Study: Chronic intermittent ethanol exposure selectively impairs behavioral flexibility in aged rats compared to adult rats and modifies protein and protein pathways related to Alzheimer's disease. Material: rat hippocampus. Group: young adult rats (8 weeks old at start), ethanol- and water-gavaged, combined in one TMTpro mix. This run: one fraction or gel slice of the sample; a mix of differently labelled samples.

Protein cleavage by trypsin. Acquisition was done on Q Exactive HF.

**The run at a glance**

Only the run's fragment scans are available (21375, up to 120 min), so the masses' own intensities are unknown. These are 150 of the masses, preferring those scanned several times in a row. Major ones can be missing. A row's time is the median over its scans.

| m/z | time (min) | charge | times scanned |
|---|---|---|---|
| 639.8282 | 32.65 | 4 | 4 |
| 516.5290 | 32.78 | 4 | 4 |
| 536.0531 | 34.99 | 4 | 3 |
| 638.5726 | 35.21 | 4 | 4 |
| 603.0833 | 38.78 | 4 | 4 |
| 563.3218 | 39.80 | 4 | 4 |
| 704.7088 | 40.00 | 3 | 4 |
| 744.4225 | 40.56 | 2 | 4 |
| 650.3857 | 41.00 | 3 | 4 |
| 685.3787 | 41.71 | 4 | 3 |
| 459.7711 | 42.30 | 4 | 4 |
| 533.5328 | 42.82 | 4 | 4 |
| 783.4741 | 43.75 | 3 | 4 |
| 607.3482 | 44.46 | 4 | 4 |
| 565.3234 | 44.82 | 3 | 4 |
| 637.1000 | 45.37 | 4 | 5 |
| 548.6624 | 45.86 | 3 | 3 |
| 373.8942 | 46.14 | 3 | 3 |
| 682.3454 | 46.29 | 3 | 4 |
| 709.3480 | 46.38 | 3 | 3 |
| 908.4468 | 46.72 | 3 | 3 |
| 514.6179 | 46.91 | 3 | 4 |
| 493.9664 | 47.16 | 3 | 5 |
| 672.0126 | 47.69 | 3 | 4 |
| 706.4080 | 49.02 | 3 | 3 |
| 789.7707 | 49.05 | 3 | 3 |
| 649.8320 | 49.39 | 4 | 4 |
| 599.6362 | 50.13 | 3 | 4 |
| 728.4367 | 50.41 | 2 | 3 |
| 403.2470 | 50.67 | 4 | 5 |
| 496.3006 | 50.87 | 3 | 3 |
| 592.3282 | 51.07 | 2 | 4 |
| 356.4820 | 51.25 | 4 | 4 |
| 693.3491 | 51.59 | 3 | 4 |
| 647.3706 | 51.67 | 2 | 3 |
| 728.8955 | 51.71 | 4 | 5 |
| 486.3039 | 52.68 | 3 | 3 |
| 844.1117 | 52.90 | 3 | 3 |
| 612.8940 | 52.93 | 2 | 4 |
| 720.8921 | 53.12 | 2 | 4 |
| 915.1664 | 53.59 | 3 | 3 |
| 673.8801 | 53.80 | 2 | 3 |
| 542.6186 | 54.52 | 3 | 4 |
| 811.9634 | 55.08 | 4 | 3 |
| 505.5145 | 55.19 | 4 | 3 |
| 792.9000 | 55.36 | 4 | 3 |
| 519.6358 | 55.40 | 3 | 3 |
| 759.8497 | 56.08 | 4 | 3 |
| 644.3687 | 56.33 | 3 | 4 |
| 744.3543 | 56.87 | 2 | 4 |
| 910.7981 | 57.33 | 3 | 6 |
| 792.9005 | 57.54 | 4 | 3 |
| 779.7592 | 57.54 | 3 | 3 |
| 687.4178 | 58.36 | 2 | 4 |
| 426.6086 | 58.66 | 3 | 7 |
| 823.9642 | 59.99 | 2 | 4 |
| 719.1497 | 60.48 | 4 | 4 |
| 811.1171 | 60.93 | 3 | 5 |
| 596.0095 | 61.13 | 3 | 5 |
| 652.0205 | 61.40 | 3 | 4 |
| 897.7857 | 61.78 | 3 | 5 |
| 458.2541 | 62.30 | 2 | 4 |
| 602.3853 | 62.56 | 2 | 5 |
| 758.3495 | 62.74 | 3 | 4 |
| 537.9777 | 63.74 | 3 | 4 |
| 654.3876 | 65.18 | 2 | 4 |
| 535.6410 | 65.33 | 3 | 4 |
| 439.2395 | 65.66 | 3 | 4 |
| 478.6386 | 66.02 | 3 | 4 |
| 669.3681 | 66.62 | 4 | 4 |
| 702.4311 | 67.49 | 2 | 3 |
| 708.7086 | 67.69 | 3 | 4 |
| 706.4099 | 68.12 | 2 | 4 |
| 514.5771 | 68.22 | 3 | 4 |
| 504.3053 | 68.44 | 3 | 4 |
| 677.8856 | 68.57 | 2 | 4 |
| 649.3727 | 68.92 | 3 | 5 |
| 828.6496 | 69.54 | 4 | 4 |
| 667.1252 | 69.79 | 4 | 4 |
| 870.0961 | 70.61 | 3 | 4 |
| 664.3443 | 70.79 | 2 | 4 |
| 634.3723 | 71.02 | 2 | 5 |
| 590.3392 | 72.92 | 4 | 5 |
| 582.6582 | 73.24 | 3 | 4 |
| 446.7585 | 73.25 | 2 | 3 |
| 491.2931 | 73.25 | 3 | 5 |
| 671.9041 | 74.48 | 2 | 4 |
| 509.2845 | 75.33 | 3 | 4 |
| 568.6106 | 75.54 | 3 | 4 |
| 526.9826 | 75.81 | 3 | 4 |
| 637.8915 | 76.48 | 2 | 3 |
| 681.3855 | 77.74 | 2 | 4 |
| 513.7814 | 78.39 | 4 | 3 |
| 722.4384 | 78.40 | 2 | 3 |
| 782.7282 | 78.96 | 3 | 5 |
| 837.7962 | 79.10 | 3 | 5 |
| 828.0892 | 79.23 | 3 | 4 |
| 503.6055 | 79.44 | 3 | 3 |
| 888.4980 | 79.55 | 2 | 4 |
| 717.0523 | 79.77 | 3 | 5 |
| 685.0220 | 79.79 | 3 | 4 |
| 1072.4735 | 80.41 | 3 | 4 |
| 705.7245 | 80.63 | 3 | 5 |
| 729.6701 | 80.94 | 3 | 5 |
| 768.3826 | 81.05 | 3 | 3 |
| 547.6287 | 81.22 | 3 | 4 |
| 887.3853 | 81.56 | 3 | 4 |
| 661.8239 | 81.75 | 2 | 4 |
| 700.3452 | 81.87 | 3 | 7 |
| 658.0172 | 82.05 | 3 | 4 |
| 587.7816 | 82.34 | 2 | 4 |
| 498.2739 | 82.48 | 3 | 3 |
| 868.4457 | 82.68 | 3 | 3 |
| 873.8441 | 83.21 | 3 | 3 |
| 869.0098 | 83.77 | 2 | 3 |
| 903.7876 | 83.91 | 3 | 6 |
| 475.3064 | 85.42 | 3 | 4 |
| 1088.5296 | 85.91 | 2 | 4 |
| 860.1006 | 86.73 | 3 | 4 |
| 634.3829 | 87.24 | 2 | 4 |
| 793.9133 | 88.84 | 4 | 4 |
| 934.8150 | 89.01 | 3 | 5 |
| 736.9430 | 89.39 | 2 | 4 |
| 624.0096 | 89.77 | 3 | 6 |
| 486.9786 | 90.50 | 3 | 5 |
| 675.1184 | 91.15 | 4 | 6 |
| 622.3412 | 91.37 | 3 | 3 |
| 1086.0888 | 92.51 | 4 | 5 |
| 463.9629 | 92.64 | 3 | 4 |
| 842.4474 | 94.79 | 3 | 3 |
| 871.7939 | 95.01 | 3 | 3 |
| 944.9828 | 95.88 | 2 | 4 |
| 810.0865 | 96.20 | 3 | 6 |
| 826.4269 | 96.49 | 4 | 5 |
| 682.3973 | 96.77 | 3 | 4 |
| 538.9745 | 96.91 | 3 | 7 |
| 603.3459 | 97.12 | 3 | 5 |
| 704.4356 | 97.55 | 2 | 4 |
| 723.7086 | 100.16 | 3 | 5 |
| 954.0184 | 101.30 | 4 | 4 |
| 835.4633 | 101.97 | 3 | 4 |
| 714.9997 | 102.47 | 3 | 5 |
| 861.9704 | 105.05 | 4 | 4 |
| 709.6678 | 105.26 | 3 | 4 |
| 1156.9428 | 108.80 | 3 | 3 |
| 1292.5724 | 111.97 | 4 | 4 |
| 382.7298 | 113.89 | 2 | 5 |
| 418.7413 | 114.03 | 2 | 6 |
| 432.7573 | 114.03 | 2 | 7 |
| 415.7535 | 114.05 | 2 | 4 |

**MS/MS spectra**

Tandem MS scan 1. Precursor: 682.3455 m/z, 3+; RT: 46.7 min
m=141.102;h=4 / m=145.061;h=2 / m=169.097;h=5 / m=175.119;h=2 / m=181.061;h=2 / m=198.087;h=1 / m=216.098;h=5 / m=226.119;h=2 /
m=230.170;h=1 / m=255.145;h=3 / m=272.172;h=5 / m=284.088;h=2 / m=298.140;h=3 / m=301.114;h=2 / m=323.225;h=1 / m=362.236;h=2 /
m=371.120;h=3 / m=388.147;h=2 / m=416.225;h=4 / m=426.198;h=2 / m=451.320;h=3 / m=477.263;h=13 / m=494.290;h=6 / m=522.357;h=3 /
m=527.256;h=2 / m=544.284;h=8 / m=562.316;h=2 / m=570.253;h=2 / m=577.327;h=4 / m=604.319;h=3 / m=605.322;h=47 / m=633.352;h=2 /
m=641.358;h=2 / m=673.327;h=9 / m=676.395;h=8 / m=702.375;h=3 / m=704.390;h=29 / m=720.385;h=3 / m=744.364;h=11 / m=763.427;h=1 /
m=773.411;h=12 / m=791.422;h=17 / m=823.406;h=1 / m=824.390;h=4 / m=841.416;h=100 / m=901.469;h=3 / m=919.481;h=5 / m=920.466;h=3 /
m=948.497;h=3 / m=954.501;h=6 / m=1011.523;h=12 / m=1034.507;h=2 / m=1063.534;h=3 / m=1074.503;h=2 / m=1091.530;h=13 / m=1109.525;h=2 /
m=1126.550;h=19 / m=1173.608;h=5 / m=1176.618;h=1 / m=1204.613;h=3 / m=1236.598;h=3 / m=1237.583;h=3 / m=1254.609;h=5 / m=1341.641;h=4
Peak labels: 175.119 is y(1); 272.172 is y(2); 416.225 is y(4); 544.284 is y(5); 673.327 is y(6); 744.364 is y(7); 841.416 is y(8); 954.501 is y(9); 1011.523 is y(10); 1126.550 is y(11); 1254.609 is y(12); 1341.641 is y(13); 362.236 is b(1); 477.263 is b(2); 605.322 is b(3); 704.390 is b(4); 791.422 is b(5); 919.481 is b(6); 1034.507 is b(7); 1091.530 is b(8); 1204.613 is b(9); 255.145 is y(2)-NH3; 527.256 is y(5)-NH3; 823.406 is y(8)-H2O; 824.390 is y(8)-NH3; 1109.525 is y(11)-NH3; 1236.598 is y(12)-H2O; 1237.583 is y(12)-NH3; 773.411 is b(5)-H2O; 901.469 is b(6)-H2O; 1074.503 is b(8)-NH3; 577.327 is a(3); 676.395 is a(4); 763.427 is a(5); 1063.534 is a(8); 1176.618 is a(9); 141.102 is int PA-CO; 145.061 is int GS; 169.097 is int PA; 198.087 is int SQ-H2O; 216.098 is int SQ; 298.140 is int PAE; 301.114 is int QN(deam)G; 388.147 is int SQN(deam)G; 426.198 is int PAEQ; 570.253 is int PAEQGS
Suggested sequence: (tmtpro)-GDQVSQN(deam)GLPAEQGSPR
Certainty: confident, 99%
Lower-ranked matches: none found
Protein: Spectrin beta chain (Sptbn1, A6JQC5)

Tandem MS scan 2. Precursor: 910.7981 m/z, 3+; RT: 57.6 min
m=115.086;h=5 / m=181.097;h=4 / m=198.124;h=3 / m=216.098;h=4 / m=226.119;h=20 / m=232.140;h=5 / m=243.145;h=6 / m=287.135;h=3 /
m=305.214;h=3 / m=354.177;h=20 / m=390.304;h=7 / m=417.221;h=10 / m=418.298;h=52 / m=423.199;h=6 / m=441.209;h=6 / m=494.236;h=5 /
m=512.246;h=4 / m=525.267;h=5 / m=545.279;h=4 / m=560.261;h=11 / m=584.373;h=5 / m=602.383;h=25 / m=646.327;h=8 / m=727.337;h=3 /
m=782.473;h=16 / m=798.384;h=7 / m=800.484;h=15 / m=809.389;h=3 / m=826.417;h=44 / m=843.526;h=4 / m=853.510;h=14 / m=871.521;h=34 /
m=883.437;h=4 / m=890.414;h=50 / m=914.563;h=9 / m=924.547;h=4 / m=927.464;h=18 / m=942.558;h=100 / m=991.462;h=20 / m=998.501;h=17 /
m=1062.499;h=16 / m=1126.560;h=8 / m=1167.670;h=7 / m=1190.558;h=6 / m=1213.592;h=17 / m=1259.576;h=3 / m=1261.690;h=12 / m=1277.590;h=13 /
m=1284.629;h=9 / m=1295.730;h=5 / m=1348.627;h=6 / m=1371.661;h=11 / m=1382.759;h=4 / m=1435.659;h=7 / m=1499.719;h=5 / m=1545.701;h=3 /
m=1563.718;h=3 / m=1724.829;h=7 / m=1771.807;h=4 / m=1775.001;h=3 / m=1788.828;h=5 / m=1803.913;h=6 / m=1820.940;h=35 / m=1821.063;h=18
Peak labels: 232.140 is y(2); 417.221 is y(4); 545.279 is y(5); 646.327 is y(6); 890.414 is y(8); 991.462 is y(9); 1062.499 is y(10); 1190.558 is y(11); 1277.590 is y(12); 1348.627 is y(13); 1435.659 is y(14); 1563.718 is y(15); 1788.828 is y(17); 418.298 is b(1); 602.383 is b(3); 800.484 is b(5); 871.521 is b(6); 942.558 is b(7); 1167.670 is b(9); 1295.730 is b(10); 1382.759 is b(11); 826.417 is y(8)-CH4SO; 927.464 is y(9)-CH4SO; 998.501 is y(10)-CH4SO; 1126.560 is y(11)-CH4SO; 1213.592 is y(12)-CH4SO; 1259.576 is y(12)-H2O; 1284.629 is y(13)-CH4SO; 1371.661 is y(14)-CH4SO; 1499.719 is y(15)-CH4SO; 1545.701 is y(15)-H2O; 1724.829 is y(17)-CH4SO; 1771.807 is y(17)-NH3; 584.373 is b(3)-H2O; 782.473 is b(5)-H2O; 853.510 is b(6)-H2O; 924.547 is b(7)-H2O; 390.304 is a(1); 843.526 is a(6); 914.563 is a(7); 198.124 is int PQ-CO; 216.098 is int QS; 226.119 is int PQ; 287.135 is int QSA; 354.177 is int PQQ; 441.209 is int PQQS; 512.246 is int PQQSA; 525.267 is int PSPTAA; 305.214 is whole tag
Suggested sequence: (tmtpro)-LPSPTAAPQQSASQATPM(ox)TQGQGR
Certainty: confident, 99%
Lower-ranked matches: none found
Protein: Synapsin-1 (Syn1, P09951)

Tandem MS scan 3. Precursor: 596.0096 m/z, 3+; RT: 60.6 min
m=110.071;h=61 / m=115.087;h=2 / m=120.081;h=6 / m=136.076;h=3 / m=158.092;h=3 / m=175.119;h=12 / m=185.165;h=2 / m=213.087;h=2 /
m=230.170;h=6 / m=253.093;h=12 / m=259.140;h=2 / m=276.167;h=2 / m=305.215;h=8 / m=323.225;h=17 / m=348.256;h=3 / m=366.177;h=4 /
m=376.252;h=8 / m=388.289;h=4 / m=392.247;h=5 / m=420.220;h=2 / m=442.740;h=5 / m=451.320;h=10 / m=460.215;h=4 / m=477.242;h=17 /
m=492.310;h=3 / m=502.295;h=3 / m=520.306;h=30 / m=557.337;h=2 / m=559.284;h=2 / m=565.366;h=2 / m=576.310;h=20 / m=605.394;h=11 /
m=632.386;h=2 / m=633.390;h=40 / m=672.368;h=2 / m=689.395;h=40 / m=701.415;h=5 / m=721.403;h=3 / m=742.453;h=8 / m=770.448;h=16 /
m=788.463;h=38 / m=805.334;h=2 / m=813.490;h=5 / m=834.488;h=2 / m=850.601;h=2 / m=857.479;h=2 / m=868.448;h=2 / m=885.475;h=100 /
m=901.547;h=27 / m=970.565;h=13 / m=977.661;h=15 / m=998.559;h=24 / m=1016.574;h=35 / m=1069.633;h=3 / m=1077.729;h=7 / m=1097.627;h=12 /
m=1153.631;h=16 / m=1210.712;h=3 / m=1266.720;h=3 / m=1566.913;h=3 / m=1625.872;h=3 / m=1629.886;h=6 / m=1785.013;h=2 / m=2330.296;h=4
Peak labels: 175.119 is y(1); 276.167 is y(2); 420.220 is y(4); 477.242 is y(5); 576.310 is y(6); 689.395 is y(7); 788.463 is y(8); 901.547 is y(9); 1016.574 is y(10); 1153.631 is y(11); 1266.720 is y(12); 392.247 is b(1); 520.306 is b(2); 633.390 is b(3); 770.448 is b(4); 885.475 is b(5); 998.559 is b(6); 1097.627 is b(7); 1210.712 is b(8); 158.092 is y(1)-NH3; 259.140 is y(2)-NH3; 460.215 is y(5)-NH3; 559.284 is y(6)-NH3; 672.368 is y(7)-NH3; 502.295 is b(2)-H2O; 868.448 is b(5)-NH3; 492.310 is a(2); 605.394 is a(3); 742.453 is a(4); 857.479 is a(5); 970.565 is a(6); 1069.633 is a(7); 253.093 is int HD; 366.177 is int IHD; 110.071 is immonium H; 305.215 is whole tag
Suggested sequence: (tmtpro)-SQIHDIVLVGGSTR
Certainty: confident, 99%
Lower-ranked matches: none found
Protein: Heat shock cognate 71 kDa protein (Hspa8, P63018)

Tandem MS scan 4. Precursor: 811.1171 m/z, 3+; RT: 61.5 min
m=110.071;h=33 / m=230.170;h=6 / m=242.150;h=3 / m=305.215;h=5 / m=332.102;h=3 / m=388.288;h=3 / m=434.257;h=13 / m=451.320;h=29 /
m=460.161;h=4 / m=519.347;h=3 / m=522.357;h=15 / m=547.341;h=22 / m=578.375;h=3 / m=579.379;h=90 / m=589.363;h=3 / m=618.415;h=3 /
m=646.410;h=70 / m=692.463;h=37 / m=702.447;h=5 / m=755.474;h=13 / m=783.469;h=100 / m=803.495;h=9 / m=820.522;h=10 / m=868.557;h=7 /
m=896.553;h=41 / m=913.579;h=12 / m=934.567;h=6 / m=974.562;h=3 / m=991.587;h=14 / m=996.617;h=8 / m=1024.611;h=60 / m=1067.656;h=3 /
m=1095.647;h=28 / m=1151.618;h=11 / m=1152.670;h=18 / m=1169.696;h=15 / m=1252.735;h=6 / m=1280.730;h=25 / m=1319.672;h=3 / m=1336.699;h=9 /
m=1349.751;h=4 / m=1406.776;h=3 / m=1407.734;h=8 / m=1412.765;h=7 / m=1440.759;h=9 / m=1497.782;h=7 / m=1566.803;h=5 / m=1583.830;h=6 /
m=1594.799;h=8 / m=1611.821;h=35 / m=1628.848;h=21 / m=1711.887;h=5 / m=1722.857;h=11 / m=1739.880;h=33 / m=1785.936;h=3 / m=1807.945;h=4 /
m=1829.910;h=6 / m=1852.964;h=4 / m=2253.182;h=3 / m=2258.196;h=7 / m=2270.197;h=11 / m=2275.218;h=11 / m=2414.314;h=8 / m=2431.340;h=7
Peak labels: 451.320 is y(1); 522.357 is y(2); 579.379 is y(3); 692.463 is y(4); 820.522 is y(5); 934.567 is y(6); 991.587 is y(7); 1151.618 is y(8); 1336.699 is y(10); 1407.734 is y(11); 1785.936 is y(14); 434.257 is b(1); 547.341 is b(2); 646.410 is b(3); 783.469 is b(4); 896.553 is b(5); 1024.611 is b(6); 1095.647 is b(7); 1152.670 is b(8); 1280.730 is b(9); 1440.759 is b(10); 1497.782 is b(11); 1611.821 is b(12); 1739.880 is b(13); 1852.964 is b(14); 803.495 is y(5)-NH3; 974.562 is y(7)-NH3; 1319.672 is y(10)-NH3; 1594.799 is b(12)-NH3; 1722.857 is b(13)-NH3; 519.347 is a(2); 618.415 is a(3); 755.474 is a(4); 868.557 is a(5); 996.617 is a(6); 1067.656 is a(7); 1252.735 is a(9); 1412.765 is a(10); 1583.830 is a(12); 1711.887 is a(13); 2431.340 is precursor; 242.150 is int IQ; 332.102 is int C(cam)GN; 460.161 is int QC(cam)GN; 110.071 is immonium H; 305.215 is whole tag
Suggested sequence: (tmtpro)-EIVHIQAGQC(cam)GNQIGAK(tmtpro)
Certainty: tentative, 50%
Lower-ranked matches: (tmtpro)-EIVHLQAGQC(cam)GNQIGAK(tmtpro), tentative, 50%
Protein: Tubulin beta-5 chain (Tubb5, P69897) (or a close relative)

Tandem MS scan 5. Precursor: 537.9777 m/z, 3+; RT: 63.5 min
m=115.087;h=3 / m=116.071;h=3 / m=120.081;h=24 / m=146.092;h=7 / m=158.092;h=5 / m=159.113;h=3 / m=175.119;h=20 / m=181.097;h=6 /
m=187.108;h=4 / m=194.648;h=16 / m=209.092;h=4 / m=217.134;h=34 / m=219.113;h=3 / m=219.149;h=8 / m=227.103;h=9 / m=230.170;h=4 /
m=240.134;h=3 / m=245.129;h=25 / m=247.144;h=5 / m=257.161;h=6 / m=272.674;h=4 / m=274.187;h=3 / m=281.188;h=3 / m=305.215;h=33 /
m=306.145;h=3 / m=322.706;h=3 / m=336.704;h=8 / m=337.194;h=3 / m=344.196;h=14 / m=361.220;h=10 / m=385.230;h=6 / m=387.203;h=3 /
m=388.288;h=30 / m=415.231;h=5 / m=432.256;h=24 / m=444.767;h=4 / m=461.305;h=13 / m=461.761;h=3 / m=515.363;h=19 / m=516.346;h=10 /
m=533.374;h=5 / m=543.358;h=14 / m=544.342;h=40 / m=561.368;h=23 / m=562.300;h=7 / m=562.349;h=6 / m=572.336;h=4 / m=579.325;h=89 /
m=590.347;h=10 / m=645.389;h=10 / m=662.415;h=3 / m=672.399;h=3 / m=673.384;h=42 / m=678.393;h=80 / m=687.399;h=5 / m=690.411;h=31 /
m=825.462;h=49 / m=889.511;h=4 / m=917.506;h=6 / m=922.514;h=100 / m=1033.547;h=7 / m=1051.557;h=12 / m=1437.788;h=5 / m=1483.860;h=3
Peak labels: 175.119 is y(1); 274.187 is y(2); 361.220 is y(3); 432.256 is y(4); 579.325 is y(5); 678.393 is y(6); 825.462 is y(7); 922.514 is y(8); 461.761 is y(8)²⁺; 1051.557 is y(9); 1483.860 is y(10); 561.368 is b(2); 281.188 is b(2)²⁺; 690.411 is b(3); 158.092 is y(1)-NH3; 257.161 is y(2)-NH3; 344.196 is y(3)-NH3; 415.231 is y(4)-NH3; 562.300 is y(5)-NH3; 1033.547 is y(9)-H2O; 543.358 is b(2)-H2O; 544.342 is b(2)-NH3; 272.674 is b(2)-NH3²⁺; 672.399 is b(3)-H2O; 673.384 is b(3)-NH3; 336.704 is b(3)-H2O²⁺; 337.194 is b(3)-NH3²⁺; 385.230 is b(4)-H2O²⁺; 917.506 is b(5)-NH3; 533.374 is a(2); 662.415 is a(3); 159.113 is int SV-CO; 187.108 is int SV; 209.092 is int EP-H2O; 217.134 is int PF-CO; 219.113 is int FA; 219.149 is int FV-CO; 227.103 is int EP; 245.129 is int PF; 247.144 is int FV; 306.145 is int FAS; 562.349 is int K(tmtpro)E; 120.081 is immonium F; 305.215 is whole tag
Suggested sequence: QK(tmtpro)EPFVFASVR
Certainty: confident, 99%
Lower-ranked matches: none found
Protein: Neurochondrin (Ncdn, O35095)

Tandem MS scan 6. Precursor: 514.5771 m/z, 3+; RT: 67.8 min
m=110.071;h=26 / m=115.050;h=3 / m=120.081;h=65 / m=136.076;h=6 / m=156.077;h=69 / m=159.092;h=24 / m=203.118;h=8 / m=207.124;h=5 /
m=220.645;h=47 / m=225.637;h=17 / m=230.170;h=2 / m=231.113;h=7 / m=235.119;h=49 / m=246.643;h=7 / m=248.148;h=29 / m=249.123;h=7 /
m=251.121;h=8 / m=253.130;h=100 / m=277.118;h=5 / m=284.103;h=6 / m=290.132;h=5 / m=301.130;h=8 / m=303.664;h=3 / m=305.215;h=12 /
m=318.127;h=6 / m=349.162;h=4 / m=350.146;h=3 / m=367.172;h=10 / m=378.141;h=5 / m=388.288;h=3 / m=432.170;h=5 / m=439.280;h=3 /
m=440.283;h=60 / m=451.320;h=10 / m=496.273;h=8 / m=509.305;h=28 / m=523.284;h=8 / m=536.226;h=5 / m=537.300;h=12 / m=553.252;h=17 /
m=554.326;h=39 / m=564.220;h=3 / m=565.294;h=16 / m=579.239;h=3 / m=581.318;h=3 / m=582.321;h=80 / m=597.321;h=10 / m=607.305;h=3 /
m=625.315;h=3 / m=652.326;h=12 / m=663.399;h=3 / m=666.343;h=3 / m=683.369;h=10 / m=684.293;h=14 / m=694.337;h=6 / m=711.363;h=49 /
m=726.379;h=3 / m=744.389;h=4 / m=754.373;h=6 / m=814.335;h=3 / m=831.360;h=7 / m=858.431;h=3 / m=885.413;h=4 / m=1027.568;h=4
Peak labels: 156.077 is y(1); 253.130 is y(2); 367.172 is y(3); 553.252 is y(4); 684.293 is y(5); 831.360 is y(6); 582.321 is b(2); 711.363 is b(3); 858.431 is b(4); 235.119 is y(2)-H2O; 349.162 is y(3)-H2O; 350.146 is y(3)-NH3; 536.226 is y(4)-NH3; 814.335 is y(6)-NH3; 565.294 is b(2)-NH3; 694.337 is b(3)-NH3; 554.326 is a(2); 683.369 is a(3); 249.123 is int EF-CO; 277.118 is int EF; 290.132 is int MW-CO; 301.130 is int WN; 318.127 is int MW; 432.170 is int MWN; 579.239 is int FMWN; 110.071 is immonium H; 120.081 is immonium F; 136.076 is immonium Y; 159.092 is immonium W; 305.215 is whole tag
Suggested sequence: (tmtpro)-NYEFMWNPH
Certainty: confident, 99%
Lower-ranked matches: none found
Protein: Creatine kinase B-type (Ckb, P07335)

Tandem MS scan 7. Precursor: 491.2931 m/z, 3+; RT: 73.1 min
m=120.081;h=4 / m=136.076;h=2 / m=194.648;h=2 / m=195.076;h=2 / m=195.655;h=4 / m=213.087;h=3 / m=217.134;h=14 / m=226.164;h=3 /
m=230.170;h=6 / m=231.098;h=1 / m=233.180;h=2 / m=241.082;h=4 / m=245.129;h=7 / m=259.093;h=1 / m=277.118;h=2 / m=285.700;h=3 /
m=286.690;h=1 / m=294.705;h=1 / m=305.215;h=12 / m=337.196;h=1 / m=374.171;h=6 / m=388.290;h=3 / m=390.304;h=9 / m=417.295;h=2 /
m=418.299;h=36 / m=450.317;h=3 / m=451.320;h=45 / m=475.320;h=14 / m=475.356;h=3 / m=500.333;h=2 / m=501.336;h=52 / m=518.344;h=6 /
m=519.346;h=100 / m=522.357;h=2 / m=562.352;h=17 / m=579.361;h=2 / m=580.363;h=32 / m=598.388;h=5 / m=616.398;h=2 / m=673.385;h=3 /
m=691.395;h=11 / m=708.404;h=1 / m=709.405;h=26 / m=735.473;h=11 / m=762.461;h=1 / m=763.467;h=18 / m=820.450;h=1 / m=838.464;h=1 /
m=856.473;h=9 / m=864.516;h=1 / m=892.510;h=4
Peak labels: 451.320 is y(1); 226.164 is y(1)²⁺; 580.363 is y(2); 709.405 is y(3); 856.473 is y(4); 418.299 is b(1); 519.346 is b(2); 616.398 is b(3); 763.467 is b(4); 892.510 is b(5); 562.352 is y(2)-H2O; 691.395 is y(3)-H2O; 838.464 is y(4)-H2O; 501.336 is b(2)-H2O; 598.388 is b(3)-H2O; 390.304 is a(1); 735.473 is a(4); 864.516 is a(5); 217.134 is int PF-CO; 231.098 is int EE-CO; 241.082 is int EE-H2O; 245.129 is int PF; 259.093 is int EE; 277.118 is int FE; 374.171 is int PFE; 120.081 is immonium F; 305.215 is whole tag
Suggested sequence: (tmtpro)-ITPFEEK(tmtpro)
Certainty: confident, 99%
Lower-ranked matches: none found
Protein: Malate dehydrogenase, mitochondrial (Mdh2, P04636)

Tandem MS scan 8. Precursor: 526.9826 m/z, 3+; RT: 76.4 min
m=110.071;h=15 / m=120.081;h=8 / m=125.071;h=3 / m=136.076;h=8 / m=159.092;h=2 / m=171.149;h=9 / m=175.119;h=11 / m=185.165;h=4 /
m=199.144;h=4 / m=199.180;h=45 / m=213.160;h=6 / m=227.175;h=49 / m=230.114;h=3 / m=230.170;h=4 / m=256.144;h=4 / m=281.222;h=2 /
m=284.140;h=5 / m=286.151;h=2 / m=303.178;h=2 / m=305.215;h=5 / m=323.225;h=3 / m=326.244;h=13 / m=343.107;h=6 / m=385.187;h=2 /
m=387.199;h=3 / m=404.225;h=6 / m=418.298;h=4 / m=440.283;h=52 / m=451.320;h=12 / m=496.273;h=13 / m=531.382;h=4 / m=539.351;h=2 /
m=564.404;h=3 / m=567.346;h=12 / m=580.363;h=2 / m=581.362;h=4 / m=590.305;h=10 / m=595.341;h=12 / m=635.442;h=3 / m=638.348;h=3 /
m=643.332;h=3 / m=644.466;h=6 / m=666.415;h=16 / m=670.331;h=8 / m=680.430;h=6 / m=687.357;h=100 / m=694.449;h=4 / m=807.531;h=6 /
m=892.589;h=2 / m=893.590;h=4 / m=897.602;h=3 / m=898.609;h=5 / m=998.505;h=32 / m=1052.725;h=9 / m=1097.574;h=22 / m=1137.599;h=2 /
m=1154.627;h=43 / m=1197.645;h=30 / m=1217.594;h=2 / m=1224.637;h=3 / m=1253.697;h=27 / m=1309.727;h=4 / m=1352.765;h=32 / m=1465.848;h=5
Peak labels: 175.119 is y(1); 303.178 is y(2); 404.225 is y(3); 590.305 is y(4); 687.357 is y(5); 418.298 is b(1); 531.382 is b(2); 892.589 is b(5); 286.151 is y(2)-NH3; 387.199 is y(3)-NH3; 670.331 is y(5)-NH3; 385.187 is int PWT; 136.076 is immonium Y; 159.092 is immonium W; 305.215 is whole tag
Suggested sequence: (tmtpro)-LLVVYPWTQR
Certainty: confident, 99%
Lower-ranked matches: none found
Protein: Hemoglobin subunit beta-2 (P11517) (or a close relative)

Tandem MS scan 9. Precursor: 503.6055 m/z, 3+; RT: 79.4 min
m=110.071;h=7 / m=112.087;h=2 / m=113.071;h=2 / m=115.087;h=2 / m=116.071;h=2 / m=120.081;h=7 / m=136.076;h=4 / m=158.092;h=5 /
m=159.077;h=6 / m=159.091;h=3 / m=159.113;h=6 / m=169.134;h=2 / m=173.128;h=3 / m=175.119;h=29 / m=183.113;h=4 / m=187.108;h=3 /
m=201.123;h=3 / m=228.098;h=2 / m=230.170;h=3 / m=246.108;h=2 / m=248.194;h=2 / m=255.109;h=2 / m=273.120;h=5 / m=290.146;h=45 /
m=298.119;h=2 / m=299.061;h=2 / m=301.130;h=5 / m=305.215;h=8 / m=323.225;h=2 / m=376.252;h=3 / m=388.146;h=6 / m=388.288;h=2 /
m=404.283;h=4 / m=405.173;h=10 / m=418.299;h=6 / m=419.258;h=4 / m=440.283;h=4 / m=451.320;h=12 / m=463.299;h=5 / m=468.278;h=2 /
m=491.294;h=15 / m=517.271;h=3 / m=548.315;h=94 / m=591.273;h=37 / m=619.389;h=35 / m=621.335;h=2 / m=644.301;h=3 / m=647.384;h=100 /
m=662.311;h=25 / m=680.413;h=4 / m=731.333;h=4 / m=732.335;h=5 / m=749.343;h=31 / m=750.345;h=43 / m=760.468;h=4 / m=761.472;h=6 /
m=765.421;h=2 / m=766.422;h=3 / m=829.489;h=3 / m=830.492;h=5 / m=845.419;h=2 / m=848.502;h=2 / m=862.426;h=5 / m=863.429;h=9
Peak labels: 175.119 is y(1); 290.146 is y(2); 405.173 is y(3); 591.273 is y(5); 662.311 is y(6); 749.343 is y(7); 862.426 is y(8); 491.294 is b(1); 548.315 is b(2); 647.384 is b(3); 760.468 is b(4); 158.092 is y(1)-NH3; 273.120 is y(2)-NH3; 388.146 is y(3)-NH3; 644.301 is y(6)-H2O; 731.333 is y(7)-H2O; 829.489 is b(5)-H2O; 463.299 is a(1); 619.389 is a(3); 159.077 is int SA; 159.113 is int SV-CO; 173.128 is int IS-CO; 183.113 is int IS-H2O; 187.108 is int SV; 201.123 is int IS; 228.098 is int SAS-H2O; 246.108 is int SAS; 112.087 is immonium R-NH3; 159.091 is immonium W; 305.215 is whole tag
Suggested sequence: (tmtpro)-WGVISASVDDR
Certainty: confident, 99%
Lower-ranked matches: none found
Protein: Glutamate--cysteine ligase catalytic subunit (Gclc, P19468)

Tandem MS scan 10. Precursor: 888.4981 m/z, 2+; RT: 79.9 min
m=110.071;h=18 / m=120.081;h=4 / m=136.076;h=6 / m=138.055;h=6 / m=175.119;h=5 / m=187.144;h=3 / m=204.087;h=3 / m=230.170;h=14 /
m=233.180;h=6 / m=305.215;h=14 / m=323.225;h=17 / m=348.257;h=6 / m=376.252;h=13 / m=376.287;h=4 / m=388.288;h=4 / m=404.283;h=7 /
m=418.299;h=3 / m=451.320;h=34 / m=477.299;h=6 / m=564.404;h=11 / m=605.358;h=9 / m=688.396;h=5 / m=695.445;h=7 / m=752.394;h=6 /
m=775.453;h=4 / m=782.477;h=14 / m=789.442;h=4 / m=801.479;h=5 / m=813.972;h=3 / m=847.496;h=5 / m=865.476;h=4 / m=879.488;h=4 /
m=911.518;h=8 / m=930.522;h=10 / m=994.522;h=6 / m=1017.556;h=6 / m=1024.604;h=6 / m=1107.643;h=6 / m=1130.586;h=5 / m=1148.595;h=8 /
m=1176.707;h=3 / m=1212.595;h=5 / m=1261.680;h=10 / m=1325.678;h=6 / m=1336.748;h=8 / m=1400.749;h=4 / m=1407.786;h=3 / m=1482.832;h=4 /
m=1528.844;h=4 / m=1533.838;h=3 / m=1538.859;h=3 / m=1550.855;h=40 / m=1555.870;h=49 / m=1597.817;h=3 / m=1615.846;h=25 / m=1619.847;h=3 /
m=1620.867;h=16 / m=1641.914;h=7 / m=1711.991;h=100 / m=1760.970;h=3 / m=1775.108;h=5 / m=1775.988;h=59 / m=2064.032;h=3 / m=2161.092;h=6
Peak labels: 451.320 is y(1); 564.404 is y(2); 695.445 is y(3); 782.477 is y(4); 911.518 is y(5); 1024.604 is y(6); 1400.749 is y(9); 376.252 is b(1); 477.299 is b(2); 605.358 is b(3); 752.394 is b(4); 865.476 is b(5); 994.522 is b(6); 1212.595 is b(8); 1325.678 is b(9); 1107.643 is y(7)-CH4SO; 1336.748 is y(9)-CH4SO; 688.396 is b(4)-CH4SO; 801.479 is b(5)-CH4SO; 930.522 is b(6)-CH4SO; 1017.556 is b(7)-CH4SO; 1148.595 is b(8)-CH4SO; 1261.680 is b(9)-CH4SO; 348.257 is a(1); 879.488 is precursor-H2O²⁺; 1775.988 is precursor; 305.215 is whole tag
Suggested sequence: (tmtpro)-ATQM(ox)LESMIK(tmtpro)
Certainty: confident, 99%
Lower-ranked matches: none found
Protein: Pyruvate kinase PKM (Pkm, P11980)

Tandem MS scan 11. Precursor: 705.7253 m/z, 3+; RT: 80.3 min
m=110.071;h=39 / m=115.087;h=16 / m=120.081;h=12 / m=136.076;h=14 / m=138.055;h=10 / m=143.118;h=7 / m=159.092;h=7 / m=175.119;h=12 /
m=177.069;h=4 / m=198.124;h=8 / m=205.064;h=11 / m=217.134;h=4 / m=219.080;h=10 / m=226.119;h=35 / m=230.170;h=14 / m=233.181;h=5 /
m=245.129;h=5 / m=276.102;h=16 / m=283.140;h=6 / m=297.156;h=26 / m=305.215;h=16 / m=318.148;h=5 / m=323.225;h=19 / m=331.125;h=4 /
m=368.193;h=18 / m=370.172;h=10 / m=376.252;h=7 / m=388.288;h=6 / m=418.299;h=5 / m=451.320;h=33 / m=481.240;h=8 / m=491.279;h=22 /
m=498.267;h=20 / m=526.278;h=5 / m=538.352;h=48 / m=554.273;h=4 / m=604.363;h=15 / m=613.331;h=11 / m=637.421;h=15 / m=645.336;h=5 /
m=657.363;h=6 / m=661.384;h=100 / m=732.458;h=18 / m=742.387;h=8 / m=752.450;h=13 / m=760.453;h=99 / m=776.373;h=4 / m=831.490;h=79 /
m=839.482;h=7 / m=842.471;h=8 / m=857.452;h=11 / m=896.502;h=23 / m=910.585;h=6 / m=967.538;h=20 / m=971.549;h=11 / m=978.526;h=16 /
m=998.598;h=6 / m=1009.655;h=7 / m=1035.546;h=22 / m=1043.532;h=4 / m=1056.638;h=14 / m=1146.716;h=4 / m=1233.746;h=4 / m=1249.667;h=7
Peak labels: 451.320 is y(1); 538.352 is y(2); 637.421 is y(3); 752.450 is y(4); 839.482 is y(5); 896.502 is y(6); 967.538 is y(7); 376.252 is b(1); 491.279 is b(2); 604.363 is b(3); 661.384 is b(4); 760.453 is b(5); 831.490 is b(6); 978.526 is b(7); 1035.546 is b(8); 971.549 is b(8)-CH4SO; 732.458 is a(5); 177.069 is int M(ox)G-CO; 205.064 is int M(ox)G; 219.080 is int AM(ox); 276.102 is int AM(ox)G; 318.148 is int VAM(ox); 331.125 is int AGSD; 305.215 is whole tag
Suggested sequence: (tmtpro)-ADIGVAM(ox)GIAGSDVSK(tmtpro)
Certainty: confident, 99%
Lower-ranked matches: none found
Protein: Sodium/potassium-transporting ATPase subunit alpha-3 (Atp1a3, P06687)

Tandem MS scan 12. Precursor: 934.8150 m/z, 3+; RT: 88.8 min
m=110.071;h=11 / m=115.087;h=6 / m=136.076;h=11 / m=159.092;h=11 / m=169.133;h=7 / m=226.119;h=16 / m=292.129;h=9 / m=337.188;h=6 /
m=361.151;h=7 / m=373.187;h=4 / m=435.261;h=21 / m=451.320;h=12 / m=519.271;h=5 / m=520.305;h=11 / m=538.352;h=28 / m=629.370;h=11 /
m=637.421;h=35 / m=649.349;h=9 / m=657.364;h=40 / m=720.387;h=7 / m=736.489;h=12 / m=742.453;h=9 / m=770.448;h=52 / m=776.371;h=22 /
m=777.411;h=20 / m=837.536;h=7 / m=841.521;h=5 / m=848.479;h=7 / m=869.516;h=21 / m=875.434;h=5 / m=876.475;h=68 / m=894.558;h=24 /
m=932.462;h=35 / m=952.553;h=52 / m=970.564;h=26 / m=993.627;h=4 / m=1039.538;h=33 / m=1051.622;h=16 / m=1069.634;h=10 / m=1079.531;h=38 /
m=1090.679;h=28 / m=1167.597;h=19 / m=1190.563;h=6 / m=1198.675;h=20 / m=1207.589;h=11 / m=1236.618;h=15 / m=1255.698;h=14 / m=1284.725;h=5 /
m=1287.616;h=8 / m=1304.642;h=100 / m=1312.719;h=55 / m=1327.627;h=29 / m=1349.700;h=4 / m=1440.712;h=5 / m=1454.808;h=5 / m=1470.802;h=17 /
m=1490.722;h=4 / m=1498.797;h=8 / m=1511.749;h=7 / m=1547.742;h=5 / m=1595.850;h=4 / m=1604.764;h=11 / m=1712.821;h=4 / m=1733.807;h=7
Peak labels: 519.271 is y(4); 776.371 is y(7); 875.434 is y(8); 932.462 is y(9); 1079.531 is y(10); 1207.589 is y(11); 1304.642 is y(12); 1490.722 is y(13); 1547.742 is y(14); 1604.764 is y(15); 1733.807 is y(16); 520.305 is b(2); 657.364 is b(3); 770.448 is b(4); 869.516 is b(5); 435.261 is b(5)²⁺; 970.564 is b(6); 1069.634 is b(7); 1198.675 is b(8); 1255.698 is b(9); 1312.719 is b(10); 1498.797 is b(11); 1595.850 is b(12); 1190.563 is y(11)-NH3; 1287.616 is y(12)-NH3; 952.553 is b(6)-H2O; 1051.622 is b(7)-H2O; 629.370 is a(3); 742.453 is a(4); 841.521 is a(5); 1284.725 is a(10); 1470.802 is a(11); 226.119 is int PQ; 373.187 is int PQF; 110.071 is immonium H; 159.092 is immonium W
Suggested sequence: (tmtpro)-TNHLVTVEGGWPQFGVGAEIC(cam)AR
Certainty: confident, 99%
Lower-ranked matches: none found
Protein: Pyruvate dehydrogenase E1 component subunit beta, mitochondrial (Pdhb, P49432)
Further peaks fit a co-eluting peptide: (tmtpro)-TQDAGVYQC(cam)LASNPVGTVVSK(tmtpro) (3+, m/z 934.84): 451.320 is y(1); 538.352 is y(2); 637.421 is y(3); 649.349 is b(3); 720.387 is b(4); 736.489 is y(4); 777.411 is b(5); 837.536 is y(5); 876.475 is b(6); 894.558 is y(6); 993.627 is y(7); 1039.538 is b(7); 1090.679 is y(8); 1167.597 is b(8); 1327.627 is b(9); 1440.712 is b(10); 1511.749 is b(11); 1712.821 is b(13)

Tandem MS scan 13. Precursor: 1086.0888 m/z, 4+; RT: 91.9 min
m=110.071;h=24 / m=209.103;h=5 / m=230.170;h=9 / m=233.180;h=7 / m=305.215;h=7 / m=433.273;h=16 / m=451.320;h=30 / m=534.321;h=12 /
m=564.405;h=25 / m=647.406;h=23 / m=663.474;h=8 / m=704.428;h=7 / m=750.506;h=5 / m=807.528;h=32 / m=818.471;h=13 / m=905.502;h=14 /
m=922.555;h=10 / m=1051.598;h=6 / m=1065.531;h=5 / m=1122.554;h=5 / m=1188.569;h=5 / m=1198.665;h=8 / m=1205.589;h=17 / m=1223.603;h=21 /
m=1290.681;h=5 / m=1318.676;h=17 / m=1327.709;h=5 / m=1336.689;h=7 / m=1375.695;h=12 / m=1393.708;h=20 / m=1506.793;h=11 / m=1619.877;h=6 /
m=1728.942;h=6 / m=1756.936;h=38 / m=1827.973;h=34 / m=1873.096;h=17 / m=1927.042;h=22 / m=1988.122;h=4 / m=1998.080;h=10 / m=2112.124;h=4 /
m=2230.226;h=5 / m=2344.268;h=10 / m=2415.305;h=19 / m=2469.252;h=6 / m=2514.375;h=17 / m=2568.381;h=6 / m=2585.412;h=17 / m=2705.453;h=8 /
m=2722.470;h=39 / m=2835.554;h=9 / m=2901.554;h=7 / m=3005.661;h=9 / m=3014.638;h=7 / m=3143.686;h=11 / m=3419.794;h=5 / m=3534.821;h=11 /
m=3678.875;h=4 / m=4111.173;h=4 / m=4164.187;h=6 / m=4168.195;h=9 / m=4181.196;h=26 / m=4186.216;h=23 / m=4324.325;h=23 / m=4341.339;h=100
Peak labels: 451.320 is y(1); 564.405 is y(2); 663.474 is y(3); 750.506 is y(4); 807.528 is y(5); 922.555 is y(6); 1051.598 is y(7); 1198.665 is y(8); 1327.709 is y(9); 1873.096 is y(11); 1988.122 is y(12); 2230.226 is y(14); 2344.268 is y(15); 2415.305 is y(16); 2514.375 is y(17); 2585.412 is y(18); 2722.470 is y(19); 2835.554 is y(20); 3005.661 is y(22); 433.273 is b(1); 534.321 is b(2); 647.406 is b(3); 704.428 is b(4); 818.471 is b(5); 905.502 is b(6); 1065.531 is b(7); 1122.554 is b(8); 1223.603 is b(9); 1336.689 is b(10); 1393.708 is b(11); 1506.793 is b(12); 1619.877 is b(13); 1756.936 is b(14); 1827.973 is b(15); 1927.042 is b(16); 1998.080 is b(17); 2112.124 is b(18); 2469.252 is b(21); 2901.554 is b(22); 3014.638 is b(23); 3143.686 is b(24); 3419.794 is b(26); 3534.821 is b(27); 3678.875 is b(29); 2568.381 is y(18)-NH3; 2705.453 is y(19)-NH3; 1205.589 is b(9)-H2O; 1318.676 is b(10)-H2O; 1375.695 is b(11)-H2O; 1728.942 is a(14); 4341.339 is precursor; 209.103 is int HA; 110.071 is immonium H; 305.215 is whole tag
Suggested sequence: (tmtpro)-QTIGNSC(cam)GTIGLIHAVANNQDK(tmtpro)LEFEDGSVLK(tmtpro)
Certainty: confident, 99%
Lower-ranked matches: none found
Protein: Ubiquitin carboxyl-terminal hydrolase isozyme L1 (Uchl1, Q00981)

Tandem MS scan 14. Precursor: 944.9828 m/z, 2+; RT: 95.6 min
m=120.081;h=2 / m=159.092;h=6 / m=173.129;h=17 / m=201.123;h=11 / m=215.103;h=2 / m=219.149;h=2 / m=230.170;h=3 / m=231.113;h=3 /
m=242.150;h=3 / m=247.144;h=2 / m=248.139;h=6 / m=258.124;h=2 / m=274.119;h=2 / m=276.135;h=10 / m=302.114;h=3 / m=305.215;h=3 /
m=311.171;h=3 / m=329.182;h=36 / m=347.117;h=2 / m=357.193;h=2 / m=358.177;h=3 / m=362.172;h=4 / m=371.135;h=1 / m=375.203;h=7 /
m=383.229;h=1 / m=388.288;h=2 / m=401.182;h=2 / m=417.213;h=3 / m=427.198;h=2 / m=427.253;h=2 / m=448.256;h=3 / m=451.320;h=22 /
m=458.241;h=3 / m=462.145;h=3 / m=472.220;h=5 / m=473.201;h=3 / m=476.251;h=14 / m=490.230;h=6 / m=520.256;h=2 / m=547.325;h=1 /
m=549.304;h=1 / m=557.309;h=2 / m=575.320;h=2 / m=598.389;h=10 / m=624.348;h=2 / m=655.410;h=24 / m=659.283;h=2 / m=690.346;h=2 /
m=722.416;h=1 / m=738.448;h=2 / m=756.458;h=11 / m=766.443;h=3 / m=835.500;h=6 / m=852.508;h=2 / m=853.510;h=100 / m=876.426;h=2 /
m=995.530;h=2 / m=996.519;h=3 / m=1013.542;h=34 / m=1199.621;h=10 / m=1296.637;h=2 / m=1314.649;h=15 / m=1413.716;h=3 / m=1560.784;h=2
Peak labels: 451.320 is y(1); 598.389 is y(2); 655.410 is y(3); 756.458 is y(4); 853.510 is y(5); 1013.542 is y(6); 1199.621 is y(7); 1314.649 is y(8); 1413.716 is y(9); 1560.784 is y(10); 201.123 is b(2); 329.182 is b(3); 476.251 is b(4); 575.320 is b(5); 690.346 is b(6); 876.426 is b(7); 738.448 is y(4)-H2O; 835.500 is y(5)-H2O; 995.530 is y(6)-H2O; 996.519 is y(6)-NH3; 1296.637 is y(8)-H2O; 311.171 is b(3)-H2O; 458.241 is b(4)-H2O; 557.309 is b(5)-H2O; 173.129 is a(2); 448.256 is a(4); 547.325 is a(5); 215.103 is int VD; 219.149 is int FV-CO; 242.150 is int IQ; 247.144 is int FV; 248.139 is int QF-CO; 274.119 is int DW-CO; 276.135 is int QF; 302.114 is int DW; 347.117 is int WC(cam); 362.172 is int FVD; 375.203 is int QFV; 401.182 is int VDW; 462.145 is int DWC(cam); 490.230 is int QFVD; 120.081 is immonium F; 159.092 is immonium W; 305.215 is whole tag
Suggested sequence: SIQFVDWC(cam)PTGFK(tmtpro)
Certainty: confident, 99%
Lower-ranked matches: none found
Protein: Tubulin alpha-1B chain (Tuba1b, Q6P9V9) (or a close relative)

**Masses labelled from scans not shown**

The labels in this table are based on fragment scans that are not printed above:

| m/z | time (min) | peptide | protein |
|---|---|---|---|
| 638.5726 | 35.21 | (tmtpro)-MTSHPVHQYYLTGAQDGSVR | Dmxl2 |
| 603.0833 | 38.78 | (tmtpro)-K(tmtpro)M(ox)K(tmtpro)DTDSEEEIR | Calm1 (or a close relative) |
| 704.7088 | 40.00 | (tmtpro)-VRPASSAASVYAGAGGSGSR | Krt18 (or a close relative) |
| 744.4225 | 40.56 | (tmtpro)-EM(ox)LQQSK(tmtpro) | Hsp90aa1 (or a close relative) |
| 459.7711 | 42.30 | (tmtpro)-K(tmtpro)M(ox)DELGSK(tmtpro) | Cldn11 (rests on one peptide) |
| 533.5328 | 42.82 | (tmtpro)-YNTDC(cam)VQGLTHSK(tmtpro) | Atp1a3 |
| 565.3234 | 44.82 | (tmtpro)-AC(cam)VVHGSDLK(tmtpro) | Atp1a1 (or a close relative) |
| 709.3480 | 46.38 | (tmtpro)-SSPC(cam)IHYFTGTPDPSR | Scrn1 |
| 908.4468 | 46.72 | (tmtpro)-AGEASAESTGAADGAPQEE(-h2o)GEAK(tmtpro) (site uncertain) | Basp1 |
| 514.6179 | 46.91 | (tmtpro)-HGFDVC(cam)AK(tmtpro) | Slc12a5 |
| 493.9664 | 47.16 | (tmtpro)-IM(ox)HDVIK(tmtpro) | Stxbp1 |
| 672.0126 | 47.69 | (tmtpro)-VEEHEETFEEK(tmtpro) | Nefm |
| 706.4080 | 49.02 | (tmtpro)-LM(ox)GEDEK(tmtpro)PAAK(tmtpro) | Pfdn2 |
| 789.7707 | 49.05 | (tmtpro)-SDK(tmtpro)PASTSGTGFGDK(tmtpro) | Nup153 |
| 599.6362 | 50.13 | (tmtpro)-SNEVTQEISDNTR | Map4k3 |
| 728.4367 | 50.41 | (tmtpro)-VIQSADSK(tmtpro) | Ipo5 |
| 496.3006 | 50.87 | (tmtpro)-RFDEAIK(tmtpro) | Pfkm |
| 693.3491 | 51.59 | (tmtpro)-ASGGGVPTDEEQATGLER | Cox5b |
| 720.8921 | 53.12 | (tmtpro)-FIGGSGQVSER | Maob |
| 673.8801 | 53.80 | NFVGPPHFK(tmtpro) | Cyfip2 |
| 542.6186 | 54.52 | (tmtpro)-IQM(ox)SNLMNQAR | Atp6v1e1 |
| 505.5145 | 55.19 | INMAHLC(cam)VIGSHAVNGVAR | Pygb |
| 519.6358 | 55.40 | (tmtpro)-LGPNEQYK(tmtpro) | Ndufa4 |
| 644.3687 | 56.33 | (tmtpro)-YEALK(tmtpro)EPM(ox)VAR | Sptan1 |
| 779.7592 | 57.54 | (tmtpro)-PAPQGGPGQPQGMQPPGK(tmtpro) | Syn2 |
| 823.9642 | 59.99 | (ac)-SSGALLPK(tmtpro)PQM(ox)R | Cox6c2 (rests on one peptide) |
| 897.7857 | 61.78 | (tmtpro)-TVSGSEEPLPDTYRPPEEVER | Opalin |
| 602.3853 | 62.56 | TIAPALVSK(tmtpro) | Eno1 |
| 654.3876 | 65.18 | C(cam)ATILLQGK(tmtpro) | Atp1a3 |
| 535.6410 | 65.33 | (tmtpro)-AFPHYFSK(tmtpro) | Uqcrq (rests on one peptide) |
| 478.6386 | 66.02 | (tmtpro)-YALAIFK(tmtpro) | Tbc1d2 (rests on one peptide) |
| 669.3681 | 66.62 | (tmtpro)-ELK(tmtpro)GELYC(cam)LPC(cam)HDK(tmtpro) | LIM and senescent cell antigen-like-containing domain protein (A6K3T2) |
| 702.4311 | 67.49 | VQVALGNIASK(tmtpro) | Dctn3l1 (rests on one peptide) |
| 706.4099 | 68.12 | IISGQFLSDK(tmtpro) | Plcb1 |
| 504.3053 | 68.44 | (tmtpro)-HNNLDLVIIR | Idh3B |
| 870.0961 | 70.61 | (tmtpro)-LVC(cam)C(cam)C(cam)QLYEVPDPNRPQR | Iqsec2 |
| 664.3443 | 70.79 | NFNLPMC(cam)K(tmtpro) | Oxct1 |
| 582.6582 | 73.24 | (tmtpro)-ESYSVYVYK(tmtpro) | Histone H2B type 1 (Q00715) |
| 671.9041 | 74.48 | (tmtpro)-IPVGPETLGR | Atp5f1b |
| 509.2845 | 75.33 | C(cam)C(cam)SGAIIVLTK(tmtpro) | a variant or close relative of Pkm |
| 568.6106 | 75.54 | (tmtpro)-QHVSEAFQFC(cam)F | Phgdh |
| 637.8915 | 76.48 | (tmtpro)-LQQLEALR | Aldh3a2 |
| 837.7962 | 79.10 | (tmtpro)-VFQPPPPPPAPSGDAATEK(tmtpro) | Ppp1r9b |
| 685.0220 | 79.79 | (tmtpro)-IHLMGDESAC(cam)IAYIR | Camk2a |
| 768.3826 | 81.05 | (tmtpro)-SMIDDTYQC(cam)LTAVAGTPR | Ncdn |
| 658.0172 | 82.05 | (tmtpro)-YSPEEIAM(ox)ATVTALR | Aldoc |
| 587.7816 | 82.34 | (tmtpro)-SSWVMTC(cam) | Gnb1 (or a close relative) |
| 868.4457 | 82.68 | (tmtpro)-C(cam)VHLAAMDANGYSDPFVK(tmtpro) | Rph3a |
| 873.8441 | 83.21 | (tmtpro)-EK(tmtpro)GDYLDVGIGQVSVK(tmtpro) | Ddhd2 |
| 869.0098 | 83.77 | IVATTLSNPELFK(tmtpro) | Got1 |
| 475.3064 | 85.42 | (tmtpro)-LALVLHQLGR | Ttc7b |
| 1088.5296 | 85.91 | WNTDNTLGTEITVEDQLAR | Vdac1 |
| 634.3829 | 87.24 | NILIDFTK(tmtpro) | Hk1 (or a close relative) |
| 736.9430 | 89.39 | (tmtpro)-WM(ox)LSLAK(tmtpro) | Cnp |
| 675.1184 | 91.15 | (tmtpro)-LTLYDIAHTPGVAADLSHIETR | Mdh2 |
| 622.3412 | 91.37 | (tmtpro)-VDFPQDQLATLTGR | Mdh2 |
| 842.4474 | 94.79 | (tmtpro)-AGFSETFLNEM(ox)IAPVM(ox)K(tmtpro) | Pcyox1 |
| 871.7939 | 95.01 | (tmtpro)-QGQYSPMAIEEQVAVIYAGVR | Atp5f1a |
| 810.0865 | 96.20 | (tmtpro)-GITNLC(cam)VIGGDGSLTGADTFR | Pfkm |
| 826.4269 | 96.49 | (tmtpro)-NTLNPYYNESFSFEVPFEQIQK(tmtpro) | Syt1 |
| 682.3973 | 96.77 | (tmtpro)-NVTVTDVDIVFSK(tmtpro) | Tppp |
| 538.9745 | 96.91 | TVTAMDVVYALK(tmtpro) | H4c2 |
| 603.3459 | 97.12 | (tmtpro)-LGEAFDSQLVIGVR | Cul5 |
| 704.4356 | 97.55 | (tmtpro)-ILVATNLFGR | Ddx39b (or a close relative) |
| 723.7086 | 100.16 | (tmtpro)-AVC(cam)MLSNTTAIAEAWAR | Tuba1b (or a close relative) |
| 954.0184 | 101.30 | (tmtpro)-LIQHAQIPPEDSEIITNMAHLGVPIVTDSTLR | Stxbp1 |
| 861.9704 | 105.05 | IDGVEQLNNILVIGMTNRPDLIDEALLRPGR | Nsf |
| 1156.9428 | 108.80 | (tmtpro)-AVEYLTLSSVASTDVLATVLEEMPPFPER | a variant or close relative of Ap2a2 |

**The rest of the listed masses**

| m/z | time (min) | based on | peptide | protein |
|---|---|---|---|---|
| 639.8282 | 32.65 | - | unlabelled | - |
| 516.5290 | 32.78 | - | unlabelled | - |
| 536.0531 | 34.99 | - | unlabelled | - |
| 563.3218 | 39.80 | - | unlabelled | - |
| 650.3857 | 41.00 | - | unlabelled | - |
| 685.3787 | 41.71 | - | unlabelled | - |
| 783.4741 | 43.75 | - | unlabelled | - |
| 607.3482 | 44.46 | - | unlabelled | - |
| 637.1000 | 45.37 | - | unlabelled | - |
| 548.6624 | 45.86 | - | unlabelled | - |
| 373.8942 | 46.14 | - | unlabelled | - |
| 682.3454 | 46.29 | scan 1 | (tmtpro)-GDQVSQN(deam)GLPAEQGSPR | Sptbn1 |
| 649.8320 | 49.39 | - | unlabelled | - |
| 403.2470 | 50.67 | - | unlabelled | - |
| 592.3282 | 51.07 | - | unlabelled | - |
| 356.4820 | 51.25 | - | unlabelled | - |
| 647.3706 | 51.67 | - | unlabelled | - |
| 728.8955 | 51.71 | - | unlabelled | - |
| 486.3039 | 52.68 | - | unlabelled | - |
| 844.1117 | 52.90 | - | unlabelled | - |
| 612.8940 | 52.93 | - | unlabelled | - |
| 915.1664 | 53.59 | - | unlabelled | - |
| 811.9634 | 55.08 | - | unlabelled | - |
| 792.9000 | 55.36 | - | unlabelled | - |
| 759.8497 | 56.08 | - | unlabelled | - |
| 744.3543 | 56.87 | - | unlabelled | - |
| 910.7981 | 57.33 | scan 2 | (tmtpro)-LPSPTAAPQQSASQATPM(ox)TQGQGR | Syn1 |
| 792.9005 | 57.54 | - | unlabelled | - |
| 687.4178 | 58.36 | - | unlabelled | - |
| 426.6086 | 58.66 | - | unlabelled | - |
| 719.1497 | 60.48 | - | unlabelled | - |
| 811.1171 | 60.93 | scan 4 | (tmtpro)-EIVHIQAGQC(cam)GNQIGAK(tmtpro) (I or L uncertain) | Tubb5 (or a close relative) |
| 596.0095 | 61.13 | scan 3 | (tmtpro)-SQIHDIVLVGGSTR | Hspa8 |
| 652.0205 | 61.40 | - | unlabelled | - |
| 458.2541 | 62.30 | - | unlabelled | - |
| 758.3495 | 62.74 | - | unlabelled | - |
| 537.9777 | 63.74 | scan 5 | QK(tmtpro)EPFVFASVR | Ncdn |
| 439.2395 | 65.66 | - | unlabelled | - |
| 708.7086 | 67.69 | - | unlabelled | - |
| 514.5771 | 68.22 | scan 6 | (tmtpro)-NYEFMWNPH | Ckb |
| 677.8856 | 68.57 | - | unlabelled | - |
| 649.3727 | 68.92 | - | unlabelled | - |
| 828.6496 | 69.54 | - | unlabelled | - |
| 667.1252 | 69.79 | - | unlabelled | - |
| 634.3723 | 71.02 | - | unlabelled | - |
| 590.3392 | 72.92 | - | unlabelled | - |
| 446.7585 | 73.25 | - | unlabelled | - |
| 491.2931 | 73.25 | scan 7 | (tmtpro)-ITPFEEK(tmtpro) | Mdh2 |
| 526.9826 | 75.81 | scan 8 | (tmtpro)-LLVVYPWTQR | Hemoglobin subunit beta-2 (P11517) (or a close relative) |
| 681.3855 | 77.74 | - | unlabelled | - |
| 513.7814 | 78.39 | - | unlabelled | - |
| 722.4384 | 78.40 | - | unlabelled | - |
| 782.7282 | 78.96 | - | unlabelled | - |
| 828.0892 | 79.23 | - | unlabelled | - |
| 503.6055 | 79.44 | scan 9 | (tmtpro)-WGVISASVDDR | Gclc |
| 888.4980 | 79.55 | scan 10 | (tmtpro)-ATQM(ox)LESMIK(tmtpro) | Pkm |
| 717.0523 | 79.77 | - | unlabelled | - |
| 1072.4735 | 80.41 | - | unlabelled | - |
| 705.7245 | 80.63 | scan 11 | (tmtpro)-ADIGVAM(ox)GIAGSDVSK(tmtpro) | Atp1a3 |
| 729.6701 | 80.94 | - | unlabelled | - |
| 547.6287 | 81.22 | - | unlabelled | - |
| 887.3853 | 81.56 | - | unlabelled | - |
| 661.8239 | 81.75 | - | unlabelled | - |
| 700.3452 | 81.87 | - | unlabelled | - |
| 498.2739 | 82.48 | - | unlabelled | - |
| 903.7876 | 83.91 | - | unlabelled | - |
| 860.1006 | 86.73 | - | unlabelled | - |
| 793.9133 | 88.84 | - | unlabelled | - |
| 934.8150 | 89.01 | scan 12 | (tmtpro)-TNHLVTVEGGWPQFGVGAEIC(cam)AR | Pdhb |
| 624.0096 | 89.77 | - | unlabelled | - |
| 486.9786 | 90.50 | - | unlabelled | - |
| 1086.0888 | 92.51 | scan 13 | (tmtpro)-QTIGNSC(cam)GTIGLIHAVANNQDK(tmtpro)LEFEDGSVLK(tmtpro) | Uchl1 |
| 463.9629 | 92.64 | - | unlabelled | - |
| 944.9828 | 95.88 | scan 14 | SIQFVDWC(cam)PTGFK(tmtpro) | Tuba1b (or a close relative) |
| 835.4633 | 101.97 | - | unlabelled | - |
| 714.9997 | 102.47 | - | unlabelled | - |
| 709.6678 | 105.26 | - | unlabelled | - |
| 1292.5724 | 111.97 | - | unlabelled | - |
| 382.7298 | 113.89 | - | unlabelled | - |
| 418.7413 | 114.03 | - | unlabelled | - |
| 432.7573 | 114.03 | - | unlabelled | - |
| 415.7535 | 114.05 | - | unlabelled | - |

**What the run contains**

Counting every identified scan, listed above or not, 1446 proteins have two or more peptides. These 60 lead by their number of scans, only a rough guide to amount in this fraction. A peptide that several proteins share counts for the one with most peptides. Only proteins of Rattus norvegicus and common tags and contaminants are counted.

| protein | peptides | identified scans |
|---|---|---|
| Sodium/potassium-transporting ATPase subunit alpha-3 (Atp1a3, P06687) | 23 | 85 |
| Spectrin alpha chain, non-erythrocytic 1 (Sptan1, P16086) | 42 | 71 |
| Spectrin beta chain (Sptbn1, A6JQC5) | 31 | 52 |
| Heat shock cognate 71 kDa protein (Hspa8, P63018) | 15 | 49 |
| Clathrin heavy chain 1 (Cltc, P11442) | 24 | 47 |
| Microtubule-associated protein 2 (Map2, P15146) | 21 | 47 |
| Synapsin-1 (Syn1, P09951) | 16 | 42 |
| Actin, cytoplasmic 1 (Actb, P60711) | 13 | 42 |
| Tubulin alpha-1B chain (Tuba1b, Q6P9V9) (or a close relative) | 22 | 40 |
| Pyruvate kinase PKM (Pkm, P11980) | 17 | 40 |
| Malate dehydrogenase, mitochondrial (Mdh2, P04636) | 10 | 40 |
| 2',3'-cyclic-nucleotide 3'-phosphodiesterase (Cnp, P13233) | 12 | 39 |
| Tubulin beta-5 chain (Tubb5, P69897) | 18 | 37 |
| Cytoplasmic dynein 1 heavy chain 1 (Dync1h1, P38650) | 28 | 35 |
| Creatine kinase B-type (Ckb, P07335) | 7 | 35 |
| Ankyrin 2 (Ank2, F1M5N3) | 23 | 34 |
| Calmodulin-1 (Calm1, P0DP29) | 4 | 32 |
| Microtubule-associated protein 1B (Map1b, P15205) | 21 | 31 |
| Dynamin-1 (Dnm1, P21575) | 15 | 29 |
| ATP synthase F(1) complex subunit alpha, mitochondrial (Atp5f1a, P15999) | 15 | 28 |
| Ras-related protein Rab-3A (Rab3a, P63012) | 4 | 27 |
| Fructose-bisphosphate aldolase A (Aldoa, P05065) | 10 | 26 |
| 14-3-3 protein zeta/delta (Ywhaz, P63102) | 8 | 26 |
| ATP synthase F(1) complex catalytic subunit beta, mitochondrial (Atp5f1b, P10719) | 17 | 25 |
| Spectrin beta chain, non-erythrocytic 2 (Sptbn2, Q9QWN8) | 16 | 24 |
| Heat shock protein HSP 90-alpha (Hsp90aa1, P82995) | 13 | 24 |
| Vesicle-fusing ATPase (Nsf, Q9QUL6) | 13 | 23 |
| Pyruvate dehydrogenase E1 component subunit beta, mitochondrial (Pdhb, P49432) | 8 | 23 |
| Myelin basic protein (Mbp, P02688) | 8 | 22 |
| ATP synthase F(1) complex subunit gamma, mitochondrial (Atp5f1c, P35435) | 5 | 22 |
| ATP-dependent 6-phosphofructokinase, muscle type (Pfkm, P47858) | 12 | 21 |
| Brain acid soluble protein 1 (Basp1, Q05175) | 6 | 21 |
| AP-2 complex subunit alpha-2 (Ap2a2, P18484) | 12 | 20 |
| Plectin (Plec, P30427) | 15 | 19 |
| Hemoglobin subunit beta-2 (P11517) | 12 | 19 |
| V-type proton ATPase catalytic subunit A (Atp6v1a, A0A1W2Q641) | 9 | 19 |
| Ras-related protein Rab-1B (Rab1b, P10536) | 4 | 19 |
| Protein piccolo (Pclo, Q9JKS6) | 14 | 18 |
| Calcium/calmodulin-dependent protein kinase type II subunit alpha (Camk2a, P11275) | 13 | 18 |
| Alpha-enolase (Eno1, P04764) | 12 | 18 |
| Protein bassoon (Bsn, O88778) | 12 | 18 |
| Fructose-bisphosphate aldolase C (Aldoc, P09117) | 8 | 18 |
| Acetyl-CoA acetyltransferase, mitochondrial (Acat1, P17764) | 8 | 18 |
| Synaptojanin-1 (Synj1, Q62910) | 11 | 17 |
| ATP-dependent 6-phosphofructokinase, platelet type (Pfkp, P47860) | 10 | 17 |
| Dmx-like 2 (Dmxl2, F1M3W5) | 10 | 17 |
| NADH dehydrogenase [ubiquinone] iron-sulfur protein 2, mitochondrial (Ndufs2, Q641Y2) | 9 | 17 |
| Aspartate aminotransferase, mitochondrial (Got2, P00507) | 9 | 17 |
| Synapsin-2 (Syn2, Q63537) | 8 | 17 |
| Microtubule-actin cross-linking factor 1 (Macf1, D3ZHV2) | 15 | 16 |
| Hemoglobin subunit alpha-1/2 (Hba1, P01946) | 11 | 16 |
| Neurochondrin (Ncdn, O35095) | 9 | 16 |
| AP-2 complex subunit beta (Ap2b1, P62944) | 12 | 15 |
| Succinyl-CoA:3-ketoacid coenzyme A transferase 1, mitochondrial (Oxct1, B2GV06) | 10 | 15 |
| Tenascin-R (Tnr, F1LQ63) | 10 | 15 |
| Hexokinase-1 (Hk1, P05708) | 9 | 15 |
| Contactin-1 (Cntn1, Q63198) | 7 | 15 |
| V-type proton ATPase subunit E 1 (Atp6v1e1, Q6PCU2) | 3 | 15 |
| Glyceraldehyde-3-phosphate dehydrogenase (Gapdh, P04797) | 12 | 14 |
| Calcium-dependent secretion activator 1 (Cadps, Q62717) | 10 | 14 |